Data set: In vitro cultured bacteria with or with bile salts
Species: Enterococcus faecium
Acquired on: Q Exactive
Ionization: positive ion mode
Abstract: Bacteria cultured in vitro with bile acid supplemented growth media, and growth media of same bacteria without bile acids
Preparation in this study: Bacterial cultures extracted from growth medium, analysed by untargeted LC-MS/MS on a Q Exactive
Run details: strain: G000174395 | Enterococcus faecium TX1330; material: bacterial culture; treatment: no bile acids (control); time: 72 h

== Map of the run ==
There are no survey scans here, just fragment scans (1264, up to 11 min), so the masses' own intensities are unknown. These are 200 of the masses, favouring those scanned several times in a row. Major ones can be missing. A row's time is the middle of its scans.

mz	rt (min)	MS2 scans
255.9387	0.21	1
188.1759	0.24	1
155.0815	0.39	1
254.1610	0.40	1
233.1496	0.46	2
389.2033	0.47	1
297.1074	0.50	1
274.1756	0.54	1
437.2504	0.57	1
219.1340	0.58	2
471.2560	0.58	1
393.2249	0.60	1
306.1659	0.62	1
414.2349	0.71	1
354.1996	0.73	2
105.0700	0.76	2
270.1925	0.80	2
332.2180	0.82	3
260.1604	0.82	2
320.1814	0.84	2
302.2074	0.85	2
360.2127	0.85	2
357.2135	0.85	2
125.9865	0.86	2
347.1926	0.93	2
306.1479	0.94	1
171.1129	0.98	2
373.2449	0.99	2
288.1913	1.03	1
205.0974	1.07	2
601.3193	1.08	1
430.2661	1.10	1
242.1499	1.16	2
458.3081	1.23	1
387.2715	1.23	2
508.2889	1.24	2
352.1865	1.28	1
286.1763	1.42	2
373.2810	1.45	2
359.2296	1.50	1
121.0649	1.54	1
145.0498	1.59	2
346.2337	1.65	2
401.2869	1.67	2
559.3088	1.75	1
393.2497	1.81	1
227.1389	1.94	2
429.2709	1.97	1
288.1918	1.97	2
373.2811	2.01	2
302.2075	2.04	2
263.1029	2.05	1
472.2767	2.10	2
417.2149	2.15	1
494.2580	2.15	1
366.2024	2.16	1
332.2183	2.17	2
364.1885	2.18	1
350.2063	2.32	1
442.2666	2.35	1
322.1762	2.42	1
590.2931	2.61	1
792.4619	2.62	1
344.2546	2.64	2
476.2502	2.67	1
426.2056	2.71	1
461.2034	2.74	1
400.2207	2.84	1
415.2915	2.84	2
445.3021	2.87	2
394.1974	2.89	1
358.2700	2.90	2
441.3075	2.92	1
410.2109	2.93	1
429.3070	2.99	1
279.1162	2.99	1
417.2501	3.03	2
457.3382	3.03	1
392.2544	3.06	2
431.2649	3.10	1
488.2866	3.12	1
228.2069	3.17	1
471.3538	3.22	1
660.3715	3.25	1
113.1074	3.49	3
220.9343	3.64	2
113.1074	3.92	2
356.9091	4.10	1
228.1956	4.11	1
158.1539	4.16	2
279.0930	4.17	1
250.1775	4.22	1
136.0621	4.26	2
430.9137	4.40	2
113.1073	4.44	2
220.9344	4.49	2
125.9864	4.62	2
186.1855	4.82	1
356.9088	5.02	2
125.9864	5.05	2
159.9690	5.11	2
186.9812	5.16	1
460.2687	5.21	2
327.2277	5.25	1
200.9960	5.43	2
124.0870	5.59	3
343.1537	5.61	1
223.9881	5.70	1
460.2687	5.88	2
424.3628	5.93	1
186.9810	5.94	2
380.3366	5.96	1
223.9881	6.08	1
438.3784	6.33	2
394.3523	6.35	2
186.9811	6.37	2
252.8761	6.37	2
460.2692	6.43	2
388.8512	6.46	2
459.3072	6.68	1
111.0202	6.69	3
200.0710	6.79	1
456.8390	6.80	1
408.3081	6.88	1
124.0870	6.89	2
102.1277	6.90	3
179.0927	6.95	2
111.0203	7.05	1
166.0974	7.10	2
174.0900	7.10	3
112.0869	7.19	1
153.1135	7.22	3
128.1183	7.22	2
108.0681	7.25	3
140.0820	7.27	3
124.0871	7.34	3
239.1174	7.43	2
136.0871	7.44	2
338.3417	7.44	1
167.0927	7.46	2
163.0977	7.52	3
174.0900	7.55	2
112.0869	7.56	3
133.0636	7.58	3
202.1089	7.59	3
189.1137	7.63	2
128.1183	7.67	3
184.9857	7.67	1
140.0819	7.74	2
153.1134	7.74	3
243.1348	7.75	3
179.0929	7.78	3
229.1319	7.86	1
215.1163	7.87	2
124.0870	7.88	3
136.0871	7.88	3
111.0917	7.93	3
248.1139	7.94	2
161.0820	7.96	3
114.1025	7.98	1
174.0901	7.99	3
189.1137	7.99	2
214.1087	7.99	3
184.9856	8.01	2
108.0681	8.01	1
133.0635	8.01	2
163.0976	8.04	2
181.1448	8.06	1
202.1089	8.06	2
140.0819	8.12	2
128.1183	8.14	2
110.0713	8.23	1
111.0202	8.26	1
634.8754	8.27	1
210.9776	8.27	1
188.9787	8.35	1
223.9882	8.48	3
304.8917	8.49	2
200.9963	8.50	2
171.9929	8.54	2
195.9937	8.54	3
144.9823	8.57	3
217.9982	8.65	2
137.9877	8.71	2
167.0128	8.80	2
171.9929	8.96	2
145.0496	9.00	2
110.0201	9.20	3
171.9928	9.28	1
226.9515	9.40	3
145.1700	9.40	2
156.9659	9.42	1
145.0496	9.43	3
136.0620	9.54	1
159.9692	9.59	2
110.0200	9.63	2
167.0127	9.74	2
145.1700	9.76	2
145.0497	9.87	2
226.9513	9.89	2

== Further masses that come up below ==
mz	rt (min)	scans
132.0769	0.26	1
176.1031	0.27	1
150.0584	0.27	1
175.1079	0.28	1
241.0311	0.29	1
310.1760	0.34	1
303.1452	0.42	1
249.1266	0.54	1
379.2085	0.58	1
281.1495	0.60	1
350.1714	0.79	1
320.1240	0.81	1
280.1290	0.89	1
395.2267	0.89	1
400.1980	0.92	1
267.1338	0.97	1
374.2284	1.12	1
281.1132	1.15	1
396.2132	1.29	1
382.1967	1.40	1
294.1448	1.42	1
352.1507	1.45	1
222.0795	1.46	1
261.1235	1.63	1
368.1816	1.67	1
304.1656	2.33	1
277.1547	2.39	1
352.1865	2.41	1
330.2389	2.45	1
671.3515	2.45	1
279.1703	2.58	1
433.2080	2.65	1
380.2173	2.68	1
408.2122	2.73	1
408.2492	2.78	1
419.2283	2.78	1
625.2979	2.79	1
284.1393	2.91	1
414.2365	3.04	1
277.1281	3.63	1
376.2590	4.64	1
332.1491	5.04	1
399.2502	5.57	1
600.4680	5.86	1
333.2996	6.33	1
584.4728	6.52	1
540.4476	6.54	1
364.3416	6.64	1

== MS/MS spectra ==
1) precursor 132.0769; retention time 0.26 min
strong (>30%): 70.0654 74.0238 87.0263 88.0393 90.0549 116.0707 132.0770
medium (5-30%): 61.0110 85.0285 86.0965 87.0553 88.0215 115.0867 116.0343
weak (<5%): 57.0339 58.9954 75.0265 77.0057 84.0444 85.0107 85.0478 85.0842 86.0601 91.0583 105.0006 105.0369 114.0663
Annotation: [M+H]+ of C4H9N3O2; best candidate, uncertain: Creatine, CN(CC(=O)O)C(=N)N. Likely class: Carboxylic acids and derivatives.
Annotated peaks: 74.0238 = C2H4NO2+ (C2H6N2 lost); 87.0553 = C3H7N2O+ (CH3NO lost); 88.0393 = C3H6NO2+ (CH4N2 lost); 90.0549 = C3H8NO2+ (CH2N2 lost); 132.0770 = precursor
Structure candidates for C4H9N3O2 [M+H]+, most likely first: Creatine, CN(CC(=O)O)C(=N)N 0.61; 2-carbamimidamidopropanoic acid, CC(NC(=N)N)C(=O)O 0.08; other 0.31

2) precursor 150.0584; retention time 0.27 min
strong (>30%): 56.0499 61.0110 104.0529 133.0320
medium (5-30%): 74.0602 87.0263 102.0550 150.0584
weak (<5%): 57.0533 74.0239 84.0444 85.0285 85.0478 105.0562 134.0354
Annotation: Methionine, C5H11NO2S, [M+H]+, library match (level 2). SMILES CSCCC(N)C(=O)O. Belongs to Organic acids and derivatives > Carboxylic acids and derivatives.
Annotated peaks: 56.0499 = C3H6N+ (C2H6O2S lost); 61.0110 = C2H5S+ (C3H7NO2 lost); 74.0239 = C2H4NO2+ (C3H8S lost); 74.0602 = C3H8NO+ (C2H4OS lost); 84.0444 = C4H6NO+; 85.0285 = C4H5O2+; 87.0263 = C4H7S+ (CH5NO2 lost); 102.0550 = C4H8NO2+ (CH4S lost); 104.0529 = C4H10NS+ (CH2O2 lost); 133.0320 = C5H9O2S+ (NH3 lost); 150.0584 = precursor

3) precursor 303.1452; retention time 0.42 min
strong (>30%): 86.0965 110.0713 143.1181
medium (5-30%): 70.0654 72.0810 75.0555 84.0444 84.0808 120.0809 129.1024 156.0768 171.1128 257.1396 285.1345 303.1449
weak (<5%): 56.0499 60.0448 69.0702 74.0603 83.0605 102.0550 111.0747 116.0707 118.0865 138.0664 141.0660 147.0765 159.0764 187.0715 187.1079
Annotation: [M+H]+ of C15H18N4O3; a weak lead is Histidinyl-Phenylalanine, NC(Cc1cnc[nH]1)C(=O)NC(Cc1ccccc1)C(=O)O or something close to it. Likely class: Carboxylic acids and derivatives.
Annotated peaks: 70.0654 = C4H8N+; 72.0810 = C4H10N+; 75.0555 = C2H7N2O+; 84.0444 = C4H6NO+; 84.0808 = C5H10N+; 86.0965 = C5H12N+; 110.0713 = C5H8N3+ (C10H11NO3 lost); 120.0809 = C8H10N+ (C7H9N3O3 lost); 129.1024 = C6H13N2O+ (C9H6N2O2 lost); 143.1181 = C7H15N2O+ (C8H4N2O2 lost); 156.0768 = C6H10N3O2+ (C9H9NO lost); 159.0764 = C6H11N2O3+ (C9H8N2 lost); 171.1128 = C8H15N2O2+ (C7H4N2O lost); 187.1079 = C8H15N2O3+ (C7H4N2 lost); 257.1396 = C14H17N4O+ (CH2O2 lost); 285.1345 = C15H17N4O2+ (H2O lost); 303.1449 = precursor
Structure candidates for C15H18N4O3 [M+H]+, most likely first: Histidinyl-Phenylalanine, NC(Cc1cnc[nH]1)C(=O)NC(Cc1ccccc1)C(=O)O 0.14; Phe-his, NC(Cc1ccccc1)C(=O)NC(Cc1cnc[nH]1)C(=O)O 0.06; other 0.80

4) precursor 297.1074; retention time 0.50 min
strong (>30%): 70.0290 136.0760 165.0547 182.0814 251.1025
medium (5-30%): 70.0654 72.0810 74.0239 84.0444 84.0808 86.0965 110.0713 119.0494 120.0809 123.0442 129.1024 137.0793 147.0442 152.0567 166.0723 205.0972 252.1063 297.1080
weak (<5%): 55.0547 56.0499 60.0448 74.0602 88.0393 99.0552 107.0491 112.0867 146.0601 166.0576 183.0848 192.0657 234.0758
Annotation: [M+H]+ of C13H16N2O6; best candidate, uncertain: NC(CC(=O)NC(Cc1ccc(O)cc1)C(=O)O)C(=O)O.
Annotated peaks: 70.0290 = C3H4NO+; 70.0654 = C4H8N+; 72.0810 = C4H10N+; 74.0239 = C2H4NO2+; 84.0444 = C4H6NO+; 84.0808 = C5H10N+; 86.0965 = C5H12N+; 119.0494 = C8H7O+ (C5H10N2O5 lost); 120.0809 = C8H10N+ (C5H7NO6 lost); 123.0442 = C7H7O2+ (C6H10N2O4 lost); 129.1024 = C6H13N2O+ (C7H4O5 lost); 136.0760 = C8H10NO+ (C5H7NO5 lost); 146.0601 = C9H8NO+ (C4H9NO5 lost); 147.0442 = C9H7O2+ (C4H10N2O4 lost); 165.0547 = C9H9O3+ (C4H8N2O3 lost); 182.0814 = C9H12NO3+ (C4H5NO3 lost); 205.0972 = C11H13N2O2+ (C2H4O4 lost); 251.1025 = C12H15N2O4+ (CH2O2 lost); 297.1080 = precursor
Structure candidates for C13H16N2O6 [M+H]+, most likely first: NC(CC(=O)NC(Cc1ccc(O)cc1)C(=O)O)C(=O)O 0.60; Aspartyltyrosine, NC(CC(=O)O)C(=O)NC(Cc1ccc(O)cc1)C(=O)O 0.09; other 0.31

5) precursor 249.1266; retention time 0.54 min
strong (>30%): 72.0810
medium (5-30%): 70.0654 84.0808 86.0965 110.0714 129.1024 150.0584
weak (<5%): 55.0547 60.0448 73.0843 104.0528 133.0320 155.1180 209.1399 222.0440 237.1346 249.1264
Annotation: C10H20N2O3S, [M+H]+, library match (level 2). SMILES CSCCC(NC(=O)C(N)C(C)C)C(=O)O. Belongs to Organic acids and derivatives / Carboxylic acids and derivatives.
Annotated peaks: 55.0547 = C4H7+ (C6H14N2O3S lost); 70.0654 = C4H8N+ (C6H13NO3S lost); 72.0810 = C4H10N+ valine immonium; 84.0808 = C5H10N+ (C5H11NO3S lost); 86.0965 = C5H12N+ (C5H9NO3S lost); 104.0528 = C4H10NS+ (C6H11NO3 lost); 133.0320 = C5H9O2S+ from *C(CCSC)C(=O)O; 150.0584 = C5H12NO2S+ from *NC(CCSC)C(=O)O; 155.1180 = C8H15N2O+ (C2H6O2S lost); 249.1264 = precursor

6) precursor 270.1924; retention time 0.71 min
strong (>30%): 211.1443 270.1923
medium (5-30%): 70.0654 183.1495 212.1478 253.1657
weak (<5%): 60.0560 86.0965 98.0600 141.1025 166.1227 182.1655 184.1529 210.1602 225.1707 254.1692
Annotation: [M+H]+ of C12H23N5O2; a weak lead is cyclo(L-Leu-Arg), CC(C)CC1NC(=O)C(CCCNC(=N)N)NC1=O or something close to it. Likely class: Carboxylic acids and derivatives.
Annotated peaks: 70.0654 = C4H8N+; 86.0965 = C5H12N+ (C7H12N4O2 lost); 98.0600 = C5H8NO+ (C7H16N4O lost); 183.1495 = C10H19N2O+ (C2H5N3O lost); 211.1443 = C11H19N2O2+ (CH5N3 lost); 253.1657 = C12H21N4O2+ (NH3 lost); 270.1923 = precursor
Structure candidates for C12H23N5O2 [M+H]+, most likely first: cyclo(L-Leu-Arg), CC(C)CC1NC(=O)C(CCCNC(=N)N)NC1=O 0.36; CCC(C)C1NC(=O)C(CCCNC(=N)N)NC1=O (in silico) 0.08; other 0.56

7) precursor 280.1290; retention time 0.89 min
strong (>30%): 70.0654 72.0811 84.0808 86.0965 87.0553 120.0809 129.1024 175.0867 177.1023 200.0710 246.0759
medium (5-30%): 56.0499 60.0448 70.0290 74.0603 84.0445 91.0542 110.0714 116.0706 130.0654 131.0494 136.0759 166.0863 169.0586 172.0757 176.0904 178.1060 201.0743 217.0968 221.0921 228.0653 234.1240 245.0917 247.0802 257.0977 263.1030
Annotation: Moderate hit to asparaginyl-phenylalanine, NC(=O)CC(N)C(=O)NC(Cc1ccccc1)C(=O)O; C13H17N3O4 as [M+H]+. The formula is firmer than the structure. Class: Organic acids and derivatives / Carboxylic acids and derivatives.
Annotated peaks: 60.0448 = C2H6NO+; 70.0290 = C3H4NO+; 70.0654 = C4H8N+; 72.0811 = C4H10N+; 84.0808 = C5H10N+ (C8H8N2O4 lost); 86.0965 = C5H12N+ (C8H6N2O4 lost); 87.0553 = C3H7N2O+ (C10H11NO3 lost); 91.0542 = C7H7+ (C6H11N3O4 lost); 120.0809 = C8H10N+ (C5H8N2O4 lost); 130.0654 = C9H8N+ (C4H10N2O4 lost); 131.0494 = C9H7O+ (C4H11N3O3 lost); 166.0863 = C9H12NO2+ (C4H6N2O2 lost); 172.0757 = C11H10NO+ (C2H8N2O3 lost); 175.0867 = C10H11N2O+ (C3H7NO3 lost); 177.1023 = C10H13N2O+ (C3H5NO3 lost); 200.0710 = C12H10NO2+; 217.0968 = C12H13N2O2+ (CH5NO2 lost); 221.0921 = C11H13N2O3+ (C2H5NO lost); 234.1240 = C12H16N3O2+ (CH2O2 lost); 245.0917 = C13H13N2O3+ (H2O + NH3 lost); 263.1030 = C13H15N2O4+ (NH3 lost)

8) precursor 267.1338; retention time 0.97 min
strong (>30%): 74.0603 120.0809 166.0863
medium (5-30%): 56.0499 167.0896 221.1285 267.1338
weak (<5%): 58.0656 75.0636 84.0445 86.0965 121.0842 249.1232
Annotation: [M+H]+, C13H18N2O4, CC(O)C(N)C(=O)NC(Cc1ccccc1)C(=O)O, H-Thr-Phe-OH [level 2]. Class: Organic acids and derivatives / Carboxylic acids and derivatives.
Annotated peaks: 56.0499 = C3H6N+; 58.0656 = C3H8N+; 74.0603 = C3H8NO+ (C10H11NO3 lost); 84.0445 = C4H6NO+ (C9H13NO3 lost); 86.0965 = C5H12N+ (C8H7NO4 lost); 120.0809 = C8H10N+ phenylalanine immonium; 166.0863 = C9H12NO2+ from *NC(Cc1ccccc1)C(=O)O; 221.1285 = C12H17N2O2+ (CH2O2 lost); 249.1232 = C13H17N2O3+ (H2O lost); 267.1338 = precursor

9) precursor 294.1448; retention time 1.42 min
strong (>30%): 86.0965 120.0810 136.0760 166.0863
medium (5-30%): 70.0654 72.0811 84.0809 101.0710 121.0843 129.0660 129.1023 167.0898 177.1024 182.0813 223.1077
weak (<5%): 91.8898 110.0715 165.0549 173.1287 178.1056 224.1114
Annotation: [M+H]+ of C14H19N3O4; a weak lead is Ala-Gly-Phe, CC(N)C(=O)NCC(=O)NC(Cc1ccccc1)C(=O)O or something close to it.
Annotated peaks: 70.0654 = C4H8N+; 72.0811 = C4H10N+; 84.0809 = C5H10N+; 86.0965 = C5H12N+; 101.0710 = C4H9N2O+ (C10H11NO3 lost); 120.0810 = C8H10N+ (C6H10N2O4 lost); 129.0660 = C5H9N2O2+ (C9H11NO2 lost); 129.1023 = C6H13N2O+ (C8H7NO3 lost); 136.0760 = C8H10NO+ (C6H10N2O3 lost); 166.0863 = C9H12NO2+ (C5H8N2O2 lost); 177.1024 = C10H13N2O+ (C4H7NO3 lost); 182.0813 = C9H12NO3+ (C5H8N2O lost); 223.1077 = C11H15N2O3+ (C3H5NO lost)
Structure candidates for C14H19N3O4 [M+H]+, most likely first: Ala-Gly-Phe, CC(N)C(=O)NCC(=O)NC(Cc1ccccc1)C(=O)O 0.36; other 0.64

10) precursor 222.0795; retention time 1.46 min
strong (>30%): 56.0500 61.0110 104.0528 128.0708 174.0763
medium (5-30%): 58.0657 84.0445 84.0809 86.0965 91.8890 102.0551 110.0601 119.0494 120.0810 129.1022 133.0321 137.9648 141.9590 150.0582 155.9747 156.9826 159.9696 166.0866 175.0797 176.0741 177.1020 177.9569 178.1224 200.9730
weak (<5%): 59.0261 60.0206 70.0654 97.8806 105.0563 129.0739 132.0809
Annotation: [M+H]+ of C8H15NO4S, probably N-lactoyl-Methionine, CSCCC(NC(=O)C(C)O)C(=O)O. Likely class: Carboxylic acids and derivatives.
Annotated peaks: 56.0500 = C3H6N+ (C5H10O4S lost); 58.0657 = C3H8N+ (C5H8O4S lost); 61.0110 = C2H5S+ (C6H11NO4 lost); 84.0445 = C4H6NO+ (C4H10O3S lost); 84.0809 = C5H10N+ (C3H6O4S lost); 86.0965 = C5H12N+ (C3H4O4S lost); 102.0551 = C4H8NO2+ (C4H8O2S lost); 104.0528 = C4H10NS+ (C4H6O4 lost); 110.0601 = C6H8NO+; 119.0494 = C8H7O+; 120.0810 = C8H10N+; 128.0708 = C6H10NO2+ (C2H6O2S lost); 133.0321 = C5H9O2S+ from *C(CCSC)C(=O)O; 150.0582 = C5H12NO2S+ from *NC(CCSC)C(=O)O; 174.0763 = C7H12NO4+ (CH4S lost); 176.0741 = C7H14NO2S+ (CH2O2 lost)
Structure candidates for C8H15NO4S [M+H]+, most likely first: N-lactoyl-Methionine, CSCCC(NC(=O)C(C)O)C(=O)O 0.74; other 0.26

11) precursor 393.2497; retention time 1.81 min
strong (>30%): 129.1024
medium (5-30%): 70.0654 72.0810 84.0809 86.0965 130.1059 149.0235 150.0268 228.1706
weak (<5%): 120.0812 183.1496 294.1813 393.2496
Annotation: [M+H]+ of C20H32N4O4; a weak lead is Val-Lys-Phe, CC(C)C(N)C(=O)NC(CCCCN)C(=O)NC(Cc1ccccc1)C(=O)O or something close to it. Likely class: Polypeptides.
Annotated peaks: 70.0654 = C4H8N+; 72.0810 = C4H10N+; 84.0809 = C5H10N+; 86.0965 = C5H12N+; 129.1024 = C6H13N2O+; 149.0235 = C8H5O3+; 228.1706 = C11H22N3O2+ (C9H11NO2 lost); 393.2496 = precursor

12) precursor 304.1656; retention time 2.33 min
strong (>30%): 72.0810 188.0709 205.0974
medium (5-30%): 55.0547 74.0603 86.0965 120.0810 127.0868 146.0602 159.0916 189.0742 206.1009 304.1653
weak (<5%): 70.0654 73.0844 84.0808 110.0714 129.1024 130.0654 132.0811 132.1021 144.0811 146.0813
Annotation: [M+H]+, C16H21N3O3, c12ccccc1[nH]cc2CC(NC(=O)C(N)C(C)C)C(=O)O, Val-trp [level 2]. Class: Organic acids and derivatives / Carboxylic acids and derivatives.
Annotated peaks: 55.0547 = C4H7+; 70.0654 = C4H8N+; 72.0810 = C4H10N+ valine immonium; 74.0603 = C3H8NO+; 84.0808 = C5H10N+; 86.0965 = C5H12N+; 110.0714 = C5H8N3+ (C11H14O3 lost); 120.0810 = C8H10N+ (C8H12N2O3 lost); 127.0868 = C6H11N2O+ (C10H11NO2 lost); 129.1024 = C6H13N2O+ (C10H9NO2 lost); 130.0654 = C9H8N+ indolylmethyl (quinolinium); 132.0811 = C9H10N+ from *Cc1c[nH]c2ccccc12; 144.0811 = C10H10N+ (C6H12N2O3 lost); 146.0602 = C9H8NO+ (C7H14N2O2 lost); 159.0916 = C10H11N2+ tryptophan immonium; 188.0709 = C11H10NO2+ from *C(Cc1c[nH]c2ccccc12)C(=O)O; 205.0974 = C11H13N2O2+ from *NC(Cc1c[nH]c2ccccc12)C(=O)O; 304.1653 = precursor

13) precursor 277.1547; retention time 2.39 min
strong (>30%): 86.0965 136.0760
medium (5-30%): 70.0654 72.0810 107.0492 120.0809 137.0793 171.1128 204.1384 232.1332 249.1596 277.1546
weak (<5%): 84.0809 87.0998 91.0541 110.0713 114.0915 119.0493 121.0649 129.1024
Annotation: [M+H]+ of C15H20N2O3. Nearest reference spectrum Cyclo(Tyr-Leu), CC(C)CC1NC(=O)C(Cc2ccc(O)cc2)NC1=O; the fit is partial, so an isomer is as likely. (Organic acids and derivatives > Carboxylic acids and derivatives).
Annotated peaks: 84.0809 = C5H10N+ (C10H11NO3 lost); 86.0965 = C5H12N+ (C10H9NO3 lost); 91.0541 = C7H7+ (C8H14N2O3 lost); 107.0492 = C7H7O+ (C8H14N2O2 lost); 114.0915 = C6H12NO+ (C9H9NO2 lost); 119.0493 = C8H7O+ (C7H14N2O2 lost); 121.0649 = C8H9O+ (C7H12N2O2 lost); 136.0760 = C8H10NO+ (C7H11NO2 lost); 171.1128 = C8H15N2O2+ (C7H6O lost); 204.1384 = C13H18NO+ (C2H3NO2 lost); 232.1332 = C14H18NO2+ (CH3NO lost); 249.1596 = C14H21N2O2+ (CO lost); 277.1546 = precursor

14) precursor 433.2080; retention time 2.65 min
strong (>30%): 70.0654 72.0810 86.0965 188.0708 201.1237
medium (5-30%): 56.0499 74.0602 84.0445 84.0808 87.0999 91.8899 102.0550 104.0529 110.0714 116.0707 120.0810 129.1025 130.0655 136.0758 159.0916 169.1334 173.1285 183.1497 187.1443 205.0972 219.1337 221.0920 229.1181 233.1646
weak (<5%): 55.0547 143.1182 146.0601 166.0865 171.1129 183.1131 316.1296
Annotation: [M+H]+ of C21H28N4O6; a weak lead is CC(C)C(N)C(=O)NC(CCC(=O)O)C(=O)NC(Cc1c[nH]c2ccccc12)C(=O)O or something close to it. Likely class: Polypeptides.
Annotated peaks: 55.0547 = C4H7+; 56.0499 = C3H6N+; 70.0654 = C4H8N+; 72.0810 = C4H10N+; 74.0602 = C3H8NO+; 84.0445 = C4H6NO+; 84.0808 = C5H10N+; 86.0965 = C5H12N+; 102.0550 = C4H8NO2+; 110.0714 = C5H8N3+; 116.0707 = C5H10NO2+; 120.0810 = C8H10N+; 129.1025 = C6H13N2O+; 130.0655 = C9H8N+; 136.0758 = C8H10NO+; 143.1182 = C7H15N2O+; 146.0601 = C9H8NO+; 159.0916 = C10H11N2+; 166.0865 = C9H12NO2+; 169.1334 = C9H17N2O+; 171.1129 = C8H15N2O2+; 173.1285 = C8H17N2O2+; 183.1131 = C9H15N2O2+; 183.1497 = C10H19N2O+; 187.1443 = C9H19N2O2+; 188.0708 = C11H10NO2+; 201.1237 = C9H17N2O3+; 205.0972 = C11H13N2O2+; 219.1337 = C9H19N2O4+; 221.0920 = C11H13N2O3+; 229.1181 = C10H17N2O4+; 233.1646 = C14H21N2O+; 316.1296 = C16H18N3O4+ (C5H11NO2 lost)
Structure candidates for C21H28N4O6 [M+H]+, most likely first: CC(C)C(N)C(=O)NC(CCC(=O)O)C(=O)NC(Cc1c[nH]c2ccccc12)C(=O)O 0.34; CC(C)C(NC(=O)C(N)CCC(=O)O)C(=O)NC(Cc1c[nH]c2ccccc12)C(=O)O 0.07; other 0.59

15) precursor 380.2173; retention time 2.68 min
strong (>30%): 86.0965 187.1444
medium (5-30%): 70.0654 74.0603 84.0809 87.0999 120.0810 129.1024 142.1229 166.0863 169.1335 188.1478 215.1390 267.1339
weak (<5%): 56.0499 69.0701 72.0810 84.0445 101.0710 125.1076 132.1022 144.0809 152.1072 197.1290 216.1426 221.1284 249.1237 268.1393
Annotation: [M+H]+ of C19H29N3O5; a weak lead is Thr-Ile-Phe, CCC(C)C(NC(=O)C(N)C(C)O)C(=O)NC(Cc1ccccc1)C(=O)O or something close to it. Likely class: Polypeptides.
Annotated peaks: 69.0701 = C5H9+; 70.0654 = C4H8N+; 72.0810 = C4H10N+; 74.0603 = C3H8NO+; 84.0809 = C5H10N+; 86.0965 = C5H12N+; 101.0710 = C4H9N2O+; 120.0810 = C8H10N+; 129.1024 = C6H13N2O+; 132.1022 = C6H14NO2+; 142.1229 = C8H16NO+; 166.0863 = C9H12NO2+; 169.1335 = C9H17N2O+; 187.1444 = C9H19N2O2+ (C10H11NO3 lost); 215.1390 = C10H19N2O3+ (C9H11NO2 lost); 221.1284 = C12H17N2O2+ (C7H13NO3 lost); 267.1339 = C13H19N2O4+ (C6H11NO lost)

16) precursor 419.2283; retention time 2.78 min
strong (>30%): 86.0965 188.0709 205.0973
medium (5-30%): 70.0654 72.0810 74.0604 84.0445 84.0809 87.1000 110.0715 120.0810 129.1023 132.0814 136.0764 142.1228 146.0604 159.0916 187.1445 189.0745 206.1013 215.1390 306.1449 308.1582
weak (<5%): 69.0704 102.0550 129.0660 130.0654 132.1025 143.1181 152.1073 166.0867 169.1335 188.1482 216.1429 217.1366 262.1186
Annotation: [M+H]+ of C21H30N4O5; a weak lead is CCC(C)C(N)C(=O)NC(C(=O)NC(Cc1c[nH]c2ccccc12)C(=O)O)C(C)O or something close to it. Likely class: Polypeptides.
Annotated peaks: 70.0654 = C4H8N+; 72.0810 = C4H10N+; 74.0604 = C3H8NO+; 84.0445 = C4H6NO+; 84.0809 = C5H10N+; 86.0965 = C5H12N+; 110.0715 = C5H8N3+; 120.0810 = C8H10N+; 129.1023 = C6H13N2O+; 132.0814 = C9H10N+; 132.1025 = C6H14NO2+; 136.0764 = C8H10NO+; 142.1228 = C8H16NO+; 146.0604 = C9H8NO+; 159.0916 = C10H11N2+; 166.0867 = C9H12NO2+; 169.1335 = C9H17N2O+; 187.1445 = C9H19N2O2+; 188.0709 = C11H10NO2+; 205.0973 = C11H13N2O2+; 215.1390 = C10H19N2O3+; 262.1186 = C13H16N3O3+ (C8H15NO2 lost); 306.1449 = C15H20N3O4+ (C6H11NO lost)
Structure candidates for C21H30N4O5 [M+H]+, most likely first: CCC(C)C(N)C(=O)NC(C(=O)NC(Cc1c[nH]c2ccccc12)C(=O)O)C(C)O 0.34; CCC(C)C(NC(=O)C(N)C(C)O)C(=O)NC(Cc1c[nH]c2ccccc12)C(=O)O 0.03; other 0.63

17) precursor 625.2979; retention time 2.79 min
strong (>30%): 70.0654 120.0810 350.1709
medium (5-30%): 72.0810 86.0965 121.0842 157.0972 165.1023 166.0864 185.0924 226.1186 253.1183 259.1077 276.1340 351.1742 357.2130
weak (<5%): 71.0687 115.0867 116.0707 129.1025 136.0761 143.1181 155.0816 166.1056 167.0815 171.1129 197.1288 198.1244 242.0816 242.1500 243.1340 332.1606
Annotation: [M+H]+ of C31H40N6O8; a weak lead is NC(=O)CCC(NC(=O)C(N)Cc1ccccc1)C(=O)N1CCCC1C(=O)NC(CO)C(=O)NC(Cc1ccccc1)C(=O)O or something close to it. Likely class: Carboxylic acids and derivatives.
Annotated peaks: 70.0654 = C4H8N+; 72.0810 = C4H10N+; 86.0965 = C5H12N+; 115.0867 = C5H11N2O+; 120.0810 = C8H10N+; 143.1181 = C7H15N2O+; 157.0972 = C7H13N2O2+; 165.1023 = C9H13N2O+; 166.0864 = C9H12NO2+; 171.1129 = C8H15N2O2+; 185.0924 = C8H13N2O3+; 226.1186 = C10H16N3O3+; 253.1183 = C12H17N2O4+; 259.1077 = C14H15N2O3+; 276.1340 = C14H18N3O3+; 350.1709 = C17H24N3O5+; 357.2130 = C16H29N4O5+

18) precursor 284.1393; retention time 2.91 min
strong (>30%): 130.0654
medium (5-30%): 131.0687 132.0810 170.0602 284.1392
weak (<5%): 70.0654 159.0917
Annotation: Level 2: cyclo(L-Trp-L-Pro) | C16H17N3O2 | [M+H]+ | O=C1NC(Cc2c[nH]c3ccccc23)C(=O)N2CCCC12. Class: Organic acids and derivatives > Carboxylic acids and derivatives.
Annotated peaks: 130.0654 = C9H8N+ indolylmethyl (quinolinium); 132.0810 = C9H10N+ from *Cc1c[nH]c2ccccc12; 159.0917 = C10H11N2+ tryptophan immonium; 170.0602 = C11H8NO+ (C5H10N2O lost); 284.1392 = precursor

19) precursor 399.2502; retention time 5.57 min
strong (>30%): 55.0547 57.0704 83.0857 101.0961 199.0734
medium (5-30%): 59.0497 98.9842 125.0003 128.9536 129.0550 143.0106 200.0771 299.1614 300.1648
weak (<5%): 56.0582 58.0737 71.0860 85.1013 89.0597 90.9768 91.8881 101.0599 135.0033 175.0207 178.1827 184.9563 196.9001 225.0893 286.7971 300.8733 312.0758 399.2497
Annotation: Best structure, with high confidence: Tri(butoxyethyl)phosphate, CCCCOCCOP(=O)(OCCOCCCC)OCCOCCCC (C18H39O7P, [M+H]+). Likely class: Organic phosphoric acids and derivatives.
Annotated peaks: 55.0547 = C4H7+; 57.0704 = C4H9+ from *CCCC; 59.0497 = C3H7O+; 83.0857 = C6H11+; 98.9842 = H4O4P+; 101.0599 = C5H9O2+; 101.0961 = C6H13O+ from *CCOCCCC; 125.0003 = C2H6O4P+; 129.0550 = C6H9O3+; 143.0106 = C2H8O5P+; 199.0734 = C6H16O5P+; 299.1614 = C12H28O6P+ from *OP(=O)(OCCOCCCC)OCCOCCCC; 399.2497 = precursor
Structure candidates for C18H39O7P [M+H]+, most likely first: Tri(butoxyethyl)phosphate, CCCCOCCOP(=O)(OCCOCCCC)OCCOCCCC 0.96; other 0.04

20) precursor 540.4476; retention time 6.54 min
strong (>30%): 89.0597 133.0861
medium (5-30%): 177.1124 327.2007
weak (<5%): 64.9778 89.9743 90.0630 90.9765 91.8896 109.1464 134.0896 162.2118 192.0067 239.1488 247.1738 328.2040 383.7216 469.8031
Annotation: [M+NH4]+ of C28H58O8; a weak lead is CCCCCCCCCCCCCCOCCOCCOCCOCCOCCOCCOCCO or something close to it. Likely class: Organooxygen compounds.
Annotated peaks: 327.2007 = C14H31O8+

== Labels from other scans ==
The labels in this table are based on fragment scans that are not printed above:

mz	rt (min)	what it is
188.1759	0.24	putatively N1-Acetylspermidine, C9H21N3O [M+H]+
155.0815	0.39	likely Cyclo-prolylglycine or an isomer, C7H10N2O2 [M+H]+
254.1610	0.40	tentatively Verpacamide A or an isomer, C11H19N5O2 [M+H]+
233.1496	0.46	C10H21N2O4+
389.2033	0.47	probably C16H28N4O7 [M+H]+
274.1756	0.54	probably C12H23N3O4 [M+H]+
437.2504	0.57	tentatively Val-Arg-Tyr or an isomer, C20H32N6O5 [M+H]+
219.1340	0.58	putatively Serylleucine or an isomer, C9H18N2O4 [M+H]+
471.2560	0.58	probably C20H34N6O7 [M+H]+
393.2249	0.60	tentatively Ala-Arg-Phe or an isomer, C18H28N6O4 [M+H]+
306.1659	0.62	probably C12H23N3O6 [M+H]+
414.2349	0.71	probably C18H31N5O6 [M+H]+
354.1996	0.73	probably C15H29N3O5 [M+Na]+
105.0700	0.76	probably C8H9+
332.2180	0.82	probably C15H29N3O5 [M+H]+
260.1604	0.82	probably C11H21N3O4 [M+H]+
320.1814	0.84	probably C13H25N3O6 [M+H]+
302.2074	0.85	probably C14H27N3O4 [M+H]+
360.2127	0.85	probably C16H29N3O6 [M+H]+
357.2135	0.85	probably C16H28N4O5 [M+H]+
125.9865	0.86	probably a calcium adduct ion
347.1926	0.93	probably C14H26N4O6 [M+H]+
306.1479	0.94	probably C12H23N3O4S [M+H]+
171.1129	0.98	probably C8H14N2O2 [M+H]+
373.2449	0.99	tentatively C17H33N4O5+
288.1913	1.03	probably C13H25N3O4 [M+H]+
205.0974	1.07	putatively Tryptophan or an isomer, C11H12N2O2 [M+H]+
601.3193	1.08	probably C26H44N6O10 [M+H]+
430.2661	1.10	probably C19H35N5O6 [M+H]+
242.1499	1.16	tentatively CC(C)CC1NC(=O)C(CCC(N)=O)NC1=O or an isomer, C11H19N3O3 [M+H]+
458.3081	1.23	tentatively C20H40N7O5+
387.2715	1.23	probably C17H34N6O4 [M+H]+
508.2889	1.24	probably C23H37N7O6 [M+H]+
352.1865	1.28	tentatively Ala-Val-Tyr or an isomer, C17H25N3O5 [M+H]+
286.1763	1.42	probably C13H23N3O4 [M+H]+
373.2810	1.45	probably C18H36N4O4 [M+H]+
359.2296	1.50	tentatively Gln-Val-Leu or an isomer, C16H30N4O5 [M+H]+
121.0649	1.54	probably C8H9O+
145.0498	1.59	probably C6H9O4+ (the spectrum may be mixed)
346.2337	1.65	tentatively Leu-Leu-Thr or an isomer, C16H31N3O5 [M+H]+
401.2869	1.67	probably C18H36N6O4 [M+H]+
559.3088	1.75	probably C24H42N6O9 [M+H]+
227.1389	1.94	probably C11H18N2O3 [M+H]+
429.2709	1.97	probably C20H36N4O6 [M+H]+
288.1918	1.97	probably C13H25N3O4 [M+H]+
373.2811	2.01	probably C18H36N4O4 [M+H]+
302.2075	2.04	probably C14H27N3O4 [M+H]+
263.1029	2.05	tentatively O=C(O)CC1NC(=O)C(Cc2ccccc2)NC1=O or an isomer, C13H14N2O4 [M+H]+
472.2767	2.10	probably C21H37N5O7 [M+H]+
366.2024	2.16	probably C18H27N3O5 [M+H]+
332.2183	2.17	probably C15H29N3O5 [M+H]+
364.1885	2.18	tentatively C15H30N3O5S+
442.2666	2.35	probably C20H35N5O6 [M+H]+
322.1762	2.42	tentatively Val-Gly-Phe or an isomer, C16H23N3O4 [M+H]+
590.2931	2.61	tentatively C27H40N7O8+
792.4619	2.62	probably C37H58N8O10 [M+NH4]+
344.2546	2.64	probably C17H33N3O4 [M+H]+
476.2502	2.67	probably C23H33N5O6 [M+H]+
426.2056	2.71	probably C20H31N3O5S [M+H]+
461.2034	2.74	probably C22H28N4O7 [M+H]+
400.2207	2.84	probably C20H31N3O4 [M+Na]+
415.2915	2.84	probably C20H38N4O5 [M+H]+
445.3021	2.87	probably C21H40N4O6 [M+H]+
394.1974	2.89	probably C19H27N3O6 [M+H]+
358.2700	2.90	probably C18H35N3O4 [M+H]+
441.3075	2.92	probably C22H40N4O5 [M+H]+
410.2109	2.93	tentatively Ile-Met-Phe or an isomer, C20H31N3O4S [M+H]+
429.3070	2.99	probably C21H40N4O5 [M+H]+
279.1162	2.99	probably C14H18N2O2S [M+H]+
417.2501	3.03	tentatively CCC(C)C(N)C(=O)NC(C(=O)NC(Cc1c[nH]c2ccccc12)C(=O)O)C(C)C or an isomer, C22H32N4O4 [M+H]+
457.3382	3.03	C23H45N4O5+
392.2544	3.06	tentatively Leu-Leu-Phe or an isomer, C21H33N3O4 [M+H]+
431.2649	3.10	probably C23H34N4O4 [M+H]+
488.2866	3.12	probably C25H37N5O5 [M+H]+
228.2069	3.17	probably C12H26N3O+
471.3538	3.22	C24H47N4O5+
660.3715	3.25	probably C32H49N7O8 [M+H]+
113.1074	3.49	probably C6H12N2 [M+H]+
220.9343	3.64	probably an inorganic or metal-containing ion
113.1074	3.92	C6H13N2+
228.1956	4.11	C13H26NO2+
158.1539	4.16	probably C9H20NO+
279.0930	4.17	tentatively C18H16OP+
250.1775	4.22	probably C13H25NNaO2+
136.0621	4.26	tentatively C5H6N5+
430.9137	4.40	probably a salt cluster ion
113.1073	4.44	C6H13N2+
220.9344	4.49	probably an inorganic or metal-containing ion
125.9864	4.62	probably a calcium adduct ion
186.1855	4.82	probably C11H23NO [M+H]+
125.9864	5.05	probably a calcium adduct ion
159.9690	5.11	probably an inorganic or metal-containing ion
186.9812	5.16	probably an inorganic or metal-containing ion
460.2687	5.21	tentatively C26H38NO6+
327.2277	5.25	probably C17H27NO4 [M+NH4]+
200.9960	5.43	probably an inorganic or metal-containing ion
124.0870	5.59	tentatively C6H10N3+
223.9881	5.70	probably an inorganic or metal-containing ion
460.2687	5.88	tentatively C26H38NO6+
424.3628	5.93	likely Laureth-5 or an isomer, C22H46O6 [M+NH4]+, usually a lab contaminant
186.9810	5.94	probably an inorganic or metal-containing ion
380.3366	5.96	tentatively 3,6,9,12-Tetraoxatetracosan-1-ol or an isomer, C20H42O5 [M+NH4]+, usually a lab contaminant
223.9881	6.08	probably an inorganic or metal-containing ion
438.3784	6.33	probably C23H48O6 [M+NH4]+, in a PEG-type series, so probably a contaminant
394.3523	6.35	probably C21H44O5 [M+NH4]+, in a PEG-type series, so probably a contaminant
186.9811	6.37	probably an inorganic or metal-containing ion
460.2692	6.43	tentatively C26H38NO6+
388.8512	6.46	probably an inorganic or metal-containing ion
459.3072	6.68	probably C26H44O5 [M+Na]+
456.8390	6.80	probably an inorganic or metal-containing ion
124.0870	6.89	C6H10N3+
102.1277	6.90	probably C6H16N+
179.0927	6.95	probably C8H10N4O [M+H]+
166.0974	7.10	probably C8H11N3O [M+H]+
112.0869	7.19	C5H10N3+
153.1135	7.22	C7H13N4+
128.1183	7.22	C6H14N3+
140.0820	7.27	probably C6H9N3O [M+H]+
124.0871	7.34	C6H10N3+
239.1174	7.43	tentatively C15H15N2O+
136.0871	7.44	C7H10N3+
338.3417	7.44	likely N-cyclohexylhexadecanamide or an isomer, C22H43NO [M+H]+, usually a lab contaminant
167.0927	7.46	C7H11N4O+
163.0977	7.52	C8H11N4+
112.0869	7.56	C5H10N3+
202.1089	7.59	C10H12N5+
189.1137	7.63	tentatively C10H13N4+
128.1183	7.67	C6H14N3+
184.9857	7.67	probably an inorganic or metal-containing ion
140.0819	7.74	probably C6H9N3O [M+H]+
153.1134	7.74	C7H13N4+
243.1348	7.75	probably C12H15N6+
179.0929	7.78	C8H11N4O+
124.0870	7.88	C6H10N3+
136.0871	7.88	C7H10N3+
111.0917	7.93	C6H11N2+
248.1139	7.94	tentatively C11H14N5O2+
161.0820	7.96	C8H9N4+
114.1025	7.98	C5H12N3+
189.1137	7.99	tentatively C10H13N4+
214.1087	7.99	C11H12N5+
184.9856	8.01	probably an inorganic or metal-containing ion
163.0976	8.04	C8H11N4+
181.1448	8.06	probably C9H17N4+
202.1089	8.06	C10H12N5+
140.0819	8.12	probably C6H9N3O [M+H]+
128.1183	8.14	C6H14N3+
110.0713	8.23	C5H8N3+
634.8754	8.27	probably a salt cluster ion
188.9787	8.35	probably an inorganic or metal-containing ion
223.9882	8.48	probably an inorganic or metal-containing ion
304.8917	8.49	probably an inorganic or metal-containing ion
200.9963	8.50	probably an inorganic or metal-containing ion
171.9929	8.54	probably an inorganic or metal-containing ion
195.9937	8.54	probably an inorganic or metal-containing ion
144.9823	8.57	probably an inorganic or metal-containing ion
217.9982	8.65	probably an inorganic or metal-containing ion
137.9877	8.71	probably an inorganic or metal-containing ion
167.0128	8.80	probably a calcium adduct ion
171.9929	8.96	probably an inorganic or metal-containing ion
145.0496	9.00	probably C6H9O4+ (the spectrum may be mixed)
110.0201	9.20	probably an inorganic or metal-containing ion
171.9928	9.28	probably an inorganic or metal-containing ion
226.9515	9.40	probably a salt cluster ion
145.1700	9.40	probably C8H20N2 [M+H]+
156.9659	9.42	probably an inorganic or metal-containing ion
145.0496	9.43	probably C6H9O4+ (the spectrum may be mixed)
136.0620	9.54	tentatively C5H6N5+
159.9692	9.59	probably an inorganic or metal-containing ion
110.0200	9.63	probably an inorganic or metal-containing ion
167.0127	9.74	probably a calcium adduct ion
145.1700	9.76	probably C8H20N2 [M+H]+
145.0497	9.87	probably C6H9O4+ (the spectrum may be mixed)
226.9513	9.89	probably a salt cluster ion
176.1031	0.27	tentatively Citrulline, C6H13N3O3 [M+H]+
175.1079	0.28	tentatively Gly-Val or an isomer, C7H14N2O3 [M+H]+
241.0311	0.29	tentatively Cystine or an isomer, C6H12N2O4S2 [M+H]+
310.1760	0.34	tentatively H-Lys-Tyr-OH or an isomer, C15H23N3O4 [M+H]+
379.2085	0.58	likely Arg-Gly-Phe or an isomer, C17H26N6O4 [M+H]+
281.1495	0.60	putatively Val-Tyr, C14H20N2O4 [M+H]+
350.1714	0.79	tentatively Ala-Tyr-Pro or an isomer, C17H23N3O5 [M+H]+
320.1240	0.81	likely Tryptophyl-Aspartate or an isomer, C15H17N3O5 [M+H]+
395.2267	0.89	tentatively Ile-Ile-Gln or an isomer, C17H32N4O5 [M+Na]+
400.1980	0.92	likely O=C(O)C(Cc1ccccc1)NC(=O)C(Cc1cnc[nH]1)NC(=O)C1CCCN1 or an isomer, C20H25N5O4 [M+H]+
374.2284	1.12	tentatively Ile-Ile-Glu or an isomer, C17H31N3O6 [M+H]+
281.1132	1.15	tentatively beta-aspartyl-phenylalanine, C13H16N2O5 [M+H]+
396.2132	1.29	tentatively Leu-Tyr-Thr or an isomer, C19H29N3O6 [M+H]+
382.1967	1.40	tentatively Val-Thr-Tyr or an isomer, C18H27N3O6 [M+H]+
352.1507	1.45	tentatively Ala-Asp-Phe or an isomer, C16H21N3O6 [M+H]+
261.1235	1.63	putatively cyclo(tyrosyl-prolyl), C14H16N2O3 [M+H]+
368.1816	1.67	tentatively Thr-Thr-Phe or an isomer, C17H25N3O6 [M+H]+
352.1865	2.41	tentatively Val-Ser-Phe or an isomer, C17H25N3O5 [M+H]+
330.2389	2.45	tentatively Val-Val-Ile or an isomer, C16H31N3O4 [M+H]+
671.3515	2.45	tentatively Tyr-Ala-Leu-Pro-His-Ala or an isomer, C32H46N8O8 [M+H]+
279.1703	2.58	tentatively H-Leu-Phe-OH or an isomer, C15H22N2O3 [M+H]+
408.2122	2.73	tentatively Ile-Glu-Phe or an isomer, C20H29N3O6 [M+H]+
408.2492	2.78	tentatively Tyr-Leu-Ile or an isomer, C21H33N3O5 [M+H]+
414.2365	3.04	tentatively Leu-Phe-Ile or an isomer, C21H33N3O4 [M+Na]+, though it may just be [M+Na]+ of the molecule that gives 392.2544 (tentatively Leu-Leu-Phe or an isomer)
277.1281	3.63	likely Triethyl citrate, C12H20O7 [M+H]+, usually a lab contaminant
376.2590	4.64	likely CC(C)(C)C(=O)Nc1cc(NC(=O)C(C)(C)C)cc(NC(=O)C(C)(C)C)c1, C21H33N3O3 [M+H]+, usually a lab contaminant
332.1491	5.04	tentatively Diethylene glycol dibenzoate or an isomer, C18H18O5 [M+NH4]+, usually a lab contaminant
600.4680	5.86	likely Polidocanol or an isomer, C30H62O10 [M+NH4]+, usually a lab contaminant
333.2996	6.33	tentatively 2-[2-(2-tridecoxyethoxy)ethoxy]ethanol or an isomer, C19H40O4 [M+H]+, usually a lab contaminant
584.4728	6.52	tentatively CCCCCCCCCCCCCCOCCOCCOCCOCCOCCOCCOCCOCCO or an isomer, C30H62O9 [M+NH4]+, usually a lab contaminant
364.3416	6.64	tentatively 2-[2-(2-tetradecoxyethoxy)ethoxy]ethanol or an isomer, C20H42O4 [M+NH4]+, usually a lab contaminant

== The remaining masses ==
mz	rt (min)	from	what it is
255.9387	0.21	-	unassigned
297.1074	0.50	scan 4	tentatively NC(CC(=O)NC(Cc1ccc(O)cc1)C(=O)O)C(=O)O, C13H16N2O6 [M+H]+
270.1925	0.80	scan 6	tentatively cyclo(L-Leu-Arg) or an isomer, C12H23N5O2 [M+H]+
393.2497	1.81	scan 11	tentatively Val-Lys-Phe or an isomer, C20H32N4O4 [M+H]+
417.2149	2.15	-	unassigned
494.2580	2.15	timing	probably [M+Na]+ of the molecule that gives 472.2767 (C21H37N5O7)
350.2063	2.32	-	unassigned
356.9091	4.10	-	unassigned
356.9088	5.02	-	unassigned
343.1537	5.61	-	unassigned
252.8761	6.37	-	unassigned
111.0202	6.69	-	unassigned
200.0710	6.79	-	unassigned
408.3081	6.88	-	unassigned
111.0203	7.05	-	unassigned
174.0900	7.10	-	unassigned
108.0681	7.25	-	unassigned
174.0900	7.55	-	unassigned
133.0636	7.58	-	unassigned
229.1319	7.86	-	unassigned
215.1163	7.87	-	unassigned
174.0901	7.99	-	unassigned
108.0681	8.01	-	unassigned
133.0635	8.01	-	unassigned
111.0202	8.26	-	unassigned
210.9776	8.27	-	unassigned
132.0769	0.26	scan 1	tentatively Creatine, C4H9N3O2 [M+H]+
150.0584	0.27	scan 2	putatively Methionine, C5H11NO2S [M+H]+
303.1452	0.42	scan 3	tentatively Histidinyl-Phenylalanine or an isomer, C15H18N4O3 [M+H]+
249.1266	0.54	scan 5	putatively CSCCC(NC(=O)C(N)C(C)C)C(=O)O, C10H20N2O3S [M+H]+
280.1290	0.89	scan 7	tentatively asparaginyl-phenylalanine or an isomer, C13H17N3O4 [M+H]+
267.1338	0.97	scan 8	putatively H-Thr-Phe-OH, C13H18N2O4 [M+H]+
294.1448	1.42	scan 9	tentatively Ala-Gly-Phe or an isomer, C14H19N3O4 [M+H]+
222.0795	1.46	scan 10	likely N-lactoyl-Methionine, C8H15NO4S [M+H]+
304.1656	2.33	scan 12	putatively Val-trp, C16H21N3O3 [M+H]+
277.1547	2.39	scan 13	tentatively Cyclo(Tyr-Leu) or an isomer, C15H20N2O3 [M+H]+
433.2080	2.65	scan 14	tentatively CC(C)C(N)C(=O)NC(CCC(=O)O)C(=O)NC(Cc1c[nH]c2ccccc12)C(=O)O or an isomer, C21H28N4O6 [M+H]+
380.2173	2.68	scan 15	tentatively Thr-Ile-Phe or an isomer, C19H29N3O5 [M+H]+
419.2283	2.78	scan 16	tentatively CCC(C)C(N)C(=O)NC(C(=O)NC(Cc1c[nH]c2ccccc12)C(=O)O)C(C)O or an isomer, C21H30N4O5 [M+H]+
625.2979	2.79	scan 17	tentatively NC(=O)CCC(NC(=O)C(N)Cc1ccccc1)C(=O)N1CCCC1C(=O)NC(CO)C(=O)NC(Cc1ccccc1)C(=O)O or an isomer, C31H40N6O8 [M+H]+
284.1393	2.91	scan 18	putatively cyclo(L-Trp-L-Pro), C16H17N3O2 [M+H]+
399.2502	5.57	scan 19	Tri(butoxyethyl)phosphate, C18H39O7P [M+H]+, usually a lab contaminant
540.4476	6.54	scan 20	tentatively CCCCCCCCCCCCCCOCCOCCOCCOCCOCCOCCOCCO or an isomer, C28H58O8 [M+NH4]+, usually a lab contaminant

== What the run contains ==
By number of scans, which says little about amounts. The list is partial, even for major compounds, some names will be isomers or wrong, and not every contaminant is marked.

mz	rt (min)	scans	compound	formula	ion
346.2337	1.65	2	tentatively Leu-Leu-Thr or an isomer	C16H31N3O5	[M+H]+
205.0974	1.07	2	putatively Tryptophan or an isomer	C11H12N2O2	[M+H]+
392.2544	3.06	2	tentatively Leu-Leu-Phe or an isomer	C21H33N3O4	[M+H]+
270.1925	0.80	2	tentatively cyclo(L-Leu-Arg) or an isomer	C12H23N5O2	[M+H]+
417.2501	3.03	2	tentatively CCC(C)C(N)C(=O)NC(C(=O)NC(Cc1c[nH]c2ccccc12)C(=O)O)C(C)C or an isomer	C22H32N4O4	[M+H]+
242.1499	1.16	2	tentatively CC(C)CC1NC(=O)C(CCC(N)=O)NC1=O or an isomer	C11H19N3O3	[M+H]+
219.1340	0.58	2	putatively Serylleucine or an isomer	C9H18N2O4	[M+H]+
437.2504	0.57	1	tentatively Val-Arg-Tyr or an isomer	C20H32N6O5	[M+H]+
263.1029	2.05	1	tentatively O=C(O)CC1NC(=O)C(Cc2ccccc2)NC1=O or an isomer	C13H14N2O4	[M+H]+
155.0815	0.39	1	likely Cyclo-prolylglycine or an isomer	C7H10N2O2	[M+H]+
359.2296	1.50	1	tentatively Gln-Val-Leu or an isomer	C16H30N4O5	[M+H]+
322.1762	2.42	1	tentatively Val-Gly-Phe or an isomer	C16H23N3O4	[M+H]+
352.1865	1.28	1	tentatively Ala-Val-Tyr or an isomer	C17H25N3O5	[M+H]+
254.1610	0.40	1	tentatively Verpacamide A or an isomer	C11H19N5O2	[M+H]+
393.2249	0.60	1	tentatively Ala-Arg-Phe or an isomer	C18H28N6O4	[M+H]+
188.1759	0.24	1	putatively N1-Acetylspermidine	C9H21N3O	[M+H]+
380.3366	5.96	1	tentatively 3,6,9,12-Tetraoxatetracosan-1-ol or an isomer, usually a lab contaminant	C20H42O5	[M+NH4]+
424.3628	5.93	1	likely Laureth-5 or an isomer, usually a lab contaminant	C22H46O6	[M+NH4]+
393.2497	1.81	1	tentatively Val-Lys-Phe or an isomer	C20H32N4O4	[M+H]+
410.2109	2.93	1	tentatively Ile-Met-Phe or an isomer	C20H31N3O4S	[M+H]+
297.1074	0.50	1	tentatively NC(CC(=O)NC(Cc1ccc(O)cc1)C(=O)O)C(=O)O	C13H16N2O6	[M+H]+
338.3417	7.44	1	likely N-cyclohexylhexadecanamide or an isomer, usually a lab contaminant	C22H43NO	[M+H]+
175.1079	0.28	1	tentatively Gly-Val or an isomer	C7H14N2O3	[M+H]+
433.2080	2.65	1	tentatively CC(C)C(N)C(=O)NC(CCC(=O)O)C(=O)NC(Cc1c[nH]c2ccccc12)C(=O)O or an isomer	C21H28N4O6	[M+H]+
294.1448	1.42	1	tentatively Ala-Gly-Phe or an isomer	C14H19N3O4	[M+H]+
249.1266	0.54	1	putatively CSCCC(NC(=O)C(N)C(C)C)C(=O)O	C10H20N2O3S	[M+H]+
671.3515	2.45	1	tentatively Tyr-Ala-Leu-Pro-His-Ala or an isomer	C32H46N8O8	[M+H]+
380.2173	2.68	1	tentatively Thr-Ile-Phe or an isomer	C19H29N3O5	[M+H]+
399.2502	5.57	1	Tri(butoxyethyl)phosphate, usually a lab contaminant	C18H39O7P	[M+H]+
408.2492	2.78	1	tentatively Tyr-Leu-Ile or an isomer	C21H33N3O5	[M+H]+
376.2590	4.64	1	likely CC(C)(C)C(=O)Nc1cc(NC(=O)C(C)(C)C)cc(NC(=O)C(C)(C)C)c1, usually a lab contaminant	C21H33N3O3	[M+H]+
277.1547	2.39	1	tentatively Cyclo(Tyr-Leu) or an isomer	C15H20N2O3	[M+H]+
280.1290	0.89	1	tentatively asparaginyl-phenylalanine or an isomer	C13H17N3O4	[M+H]+
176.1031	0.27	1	tentatively Citrulline	C6H13N3O3	[M+H]+
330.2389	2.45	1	tentatively Val-Val-Ile or an isomer	C16H31N3O4	[M+H]+
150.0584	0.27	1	putatively Methionine	C5H11NO2S	[M+H]+
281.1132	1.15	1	tentatively beta-aspartyl-phenylalanine	C13H16N2O5	[M+H]+
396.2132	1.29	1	tentatively Leu-Tyr-Thr or an isomer	C19H29N3O6	[M+H]+
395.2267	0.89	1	tentatively Ile-Ile-Gln or an isomer	C17H32N4O5	[M+Na]+
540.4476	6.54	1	tentatively CCCCCCCCCCCCCCOCCOCCOCCOCCOCCOCCOCCO or an isomer, usually a lab contaminant	C28H58O8	[M+NH4]+
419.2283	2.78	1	tentatively CCC(C)C(N)C(=O)NC(C(=O)NC(Cc1c[nH]c2ccccc12)C(=O)O)C(C)O or an isomer	C21H30N4O5	[M+H]+
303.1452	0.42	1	tentatively Histidinyl-Phenylalanine or an isomer	C15H18N4O3	[M+H]+
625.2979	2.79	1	tentatively NC(=O)CCC(NC(=O)C(N)Cc1ccccc1)C(=O)N1CCCC1C(=O)NC(CO)C(=O)NC(Cc1ccccc1)C(=O)O or an isomer	C31H40N6O8	[M+H]+
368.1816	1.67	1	tentatively Thr-Thr-Phe or an isomer	C17H25N3O6	[M+H]+
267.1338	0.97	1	putatively H-Thr-Phe-OH	C13H18N2O4	[M+H]+
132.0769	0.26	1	tentatively Creatine	C4H9N3O2	[M+H]+
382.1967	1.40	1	tentatively Val-Thr-Tyr or an isomer	C18H27N3O6	[M+H]+
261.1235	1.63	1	putatively cyclo(tyrosyl-prolyl)	C14H16N2O3	[M+H]+
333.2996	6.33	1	tentatively 2-[2-(2-tridecoxyethoxy)ethoxy]ethanol or an isomer, usually a lab contaminant	C19H40O4	[M+H]+
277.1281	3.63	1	likely Triethyl citrate, usually a lab contaminant	C12H20O7	[M+H]+
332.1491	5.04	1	tentatively Diethylene glycol dibenzoate or an isomer, usually a lab contaminant	C18H18O5	[M+NH4]+
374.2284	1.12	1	tentatively Ile-Ile-Glu or an isomer	C17H31N3O6	[M+H]+
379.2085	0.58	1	likely Arg-Gly-Phe or an isomer	C17H26N6O4	[M+H]+
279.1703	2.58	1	tentatively H-Leu-Phe-OH or an isomer	C15H22N2O3	[M+H]+
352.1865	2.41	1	tentatively Val-Ser-Phe or an isomer	C17H25N3O5	[M+H]+
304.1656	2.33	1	putatively Val-trp	C16H21N3O3	[M+H]+
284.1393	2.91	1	putatively cyclo(L-Trp-L-Pro)	C16H17N3O2	[M+H]+
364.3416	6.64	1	tentatively 2-[2-(2-tetradecoxyethoxy)ethoxy]ethanol or an isomer, usually a lab contaminant	C20H42O4	[M+NH4]+
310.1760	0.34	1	tentatively H-Lys-Tyr-OH or an isomer	C15H23N3O4	[M+H]+
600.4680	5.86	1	likely Polidocanol or an isomer, usually a lab contaminant	C30H62O10	[M+NH4]+
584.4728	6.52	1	tentatively CCCCCCCCCCCCCCOCCOCCOCCOCCOCCOCCOCCOCCO or an isomer, usually a lab contaminant	C30H62O9	[M+NH4]+
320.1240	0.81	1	likely Tryptophyl-Aspartate or an isomer	C15H17N3O5	[M+H]+
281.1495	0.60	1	putatively Val-Tyr	C14H20N2O4	[M+H]+
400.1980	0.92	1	likely O=C(O)C(Cc1ccccc1)NC(=O)C(Cc1cnc[nH]1)NC(=O)C1CCCN1 or an isomer	C20H25N5O4	[M+H]+
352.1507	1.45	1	tentatively Ala-Asp-Phe or an isomer	C16H21N3O6	[M+H]+
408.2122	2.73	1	tentatively Ile-Glu-Phe or an isomer	C20H29N3O6	[M+H]+
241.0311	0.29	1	tentatively Cystine or an isomer	C6H12N2O4S2	[M+H]+
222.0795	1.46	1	likely N-lactoyl-Methionine	C8H15NO4S	[M+H]+
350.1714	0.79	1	tentatively Ala-Tyr-Pro or an isomer	C17H23N3O5	[M+H]+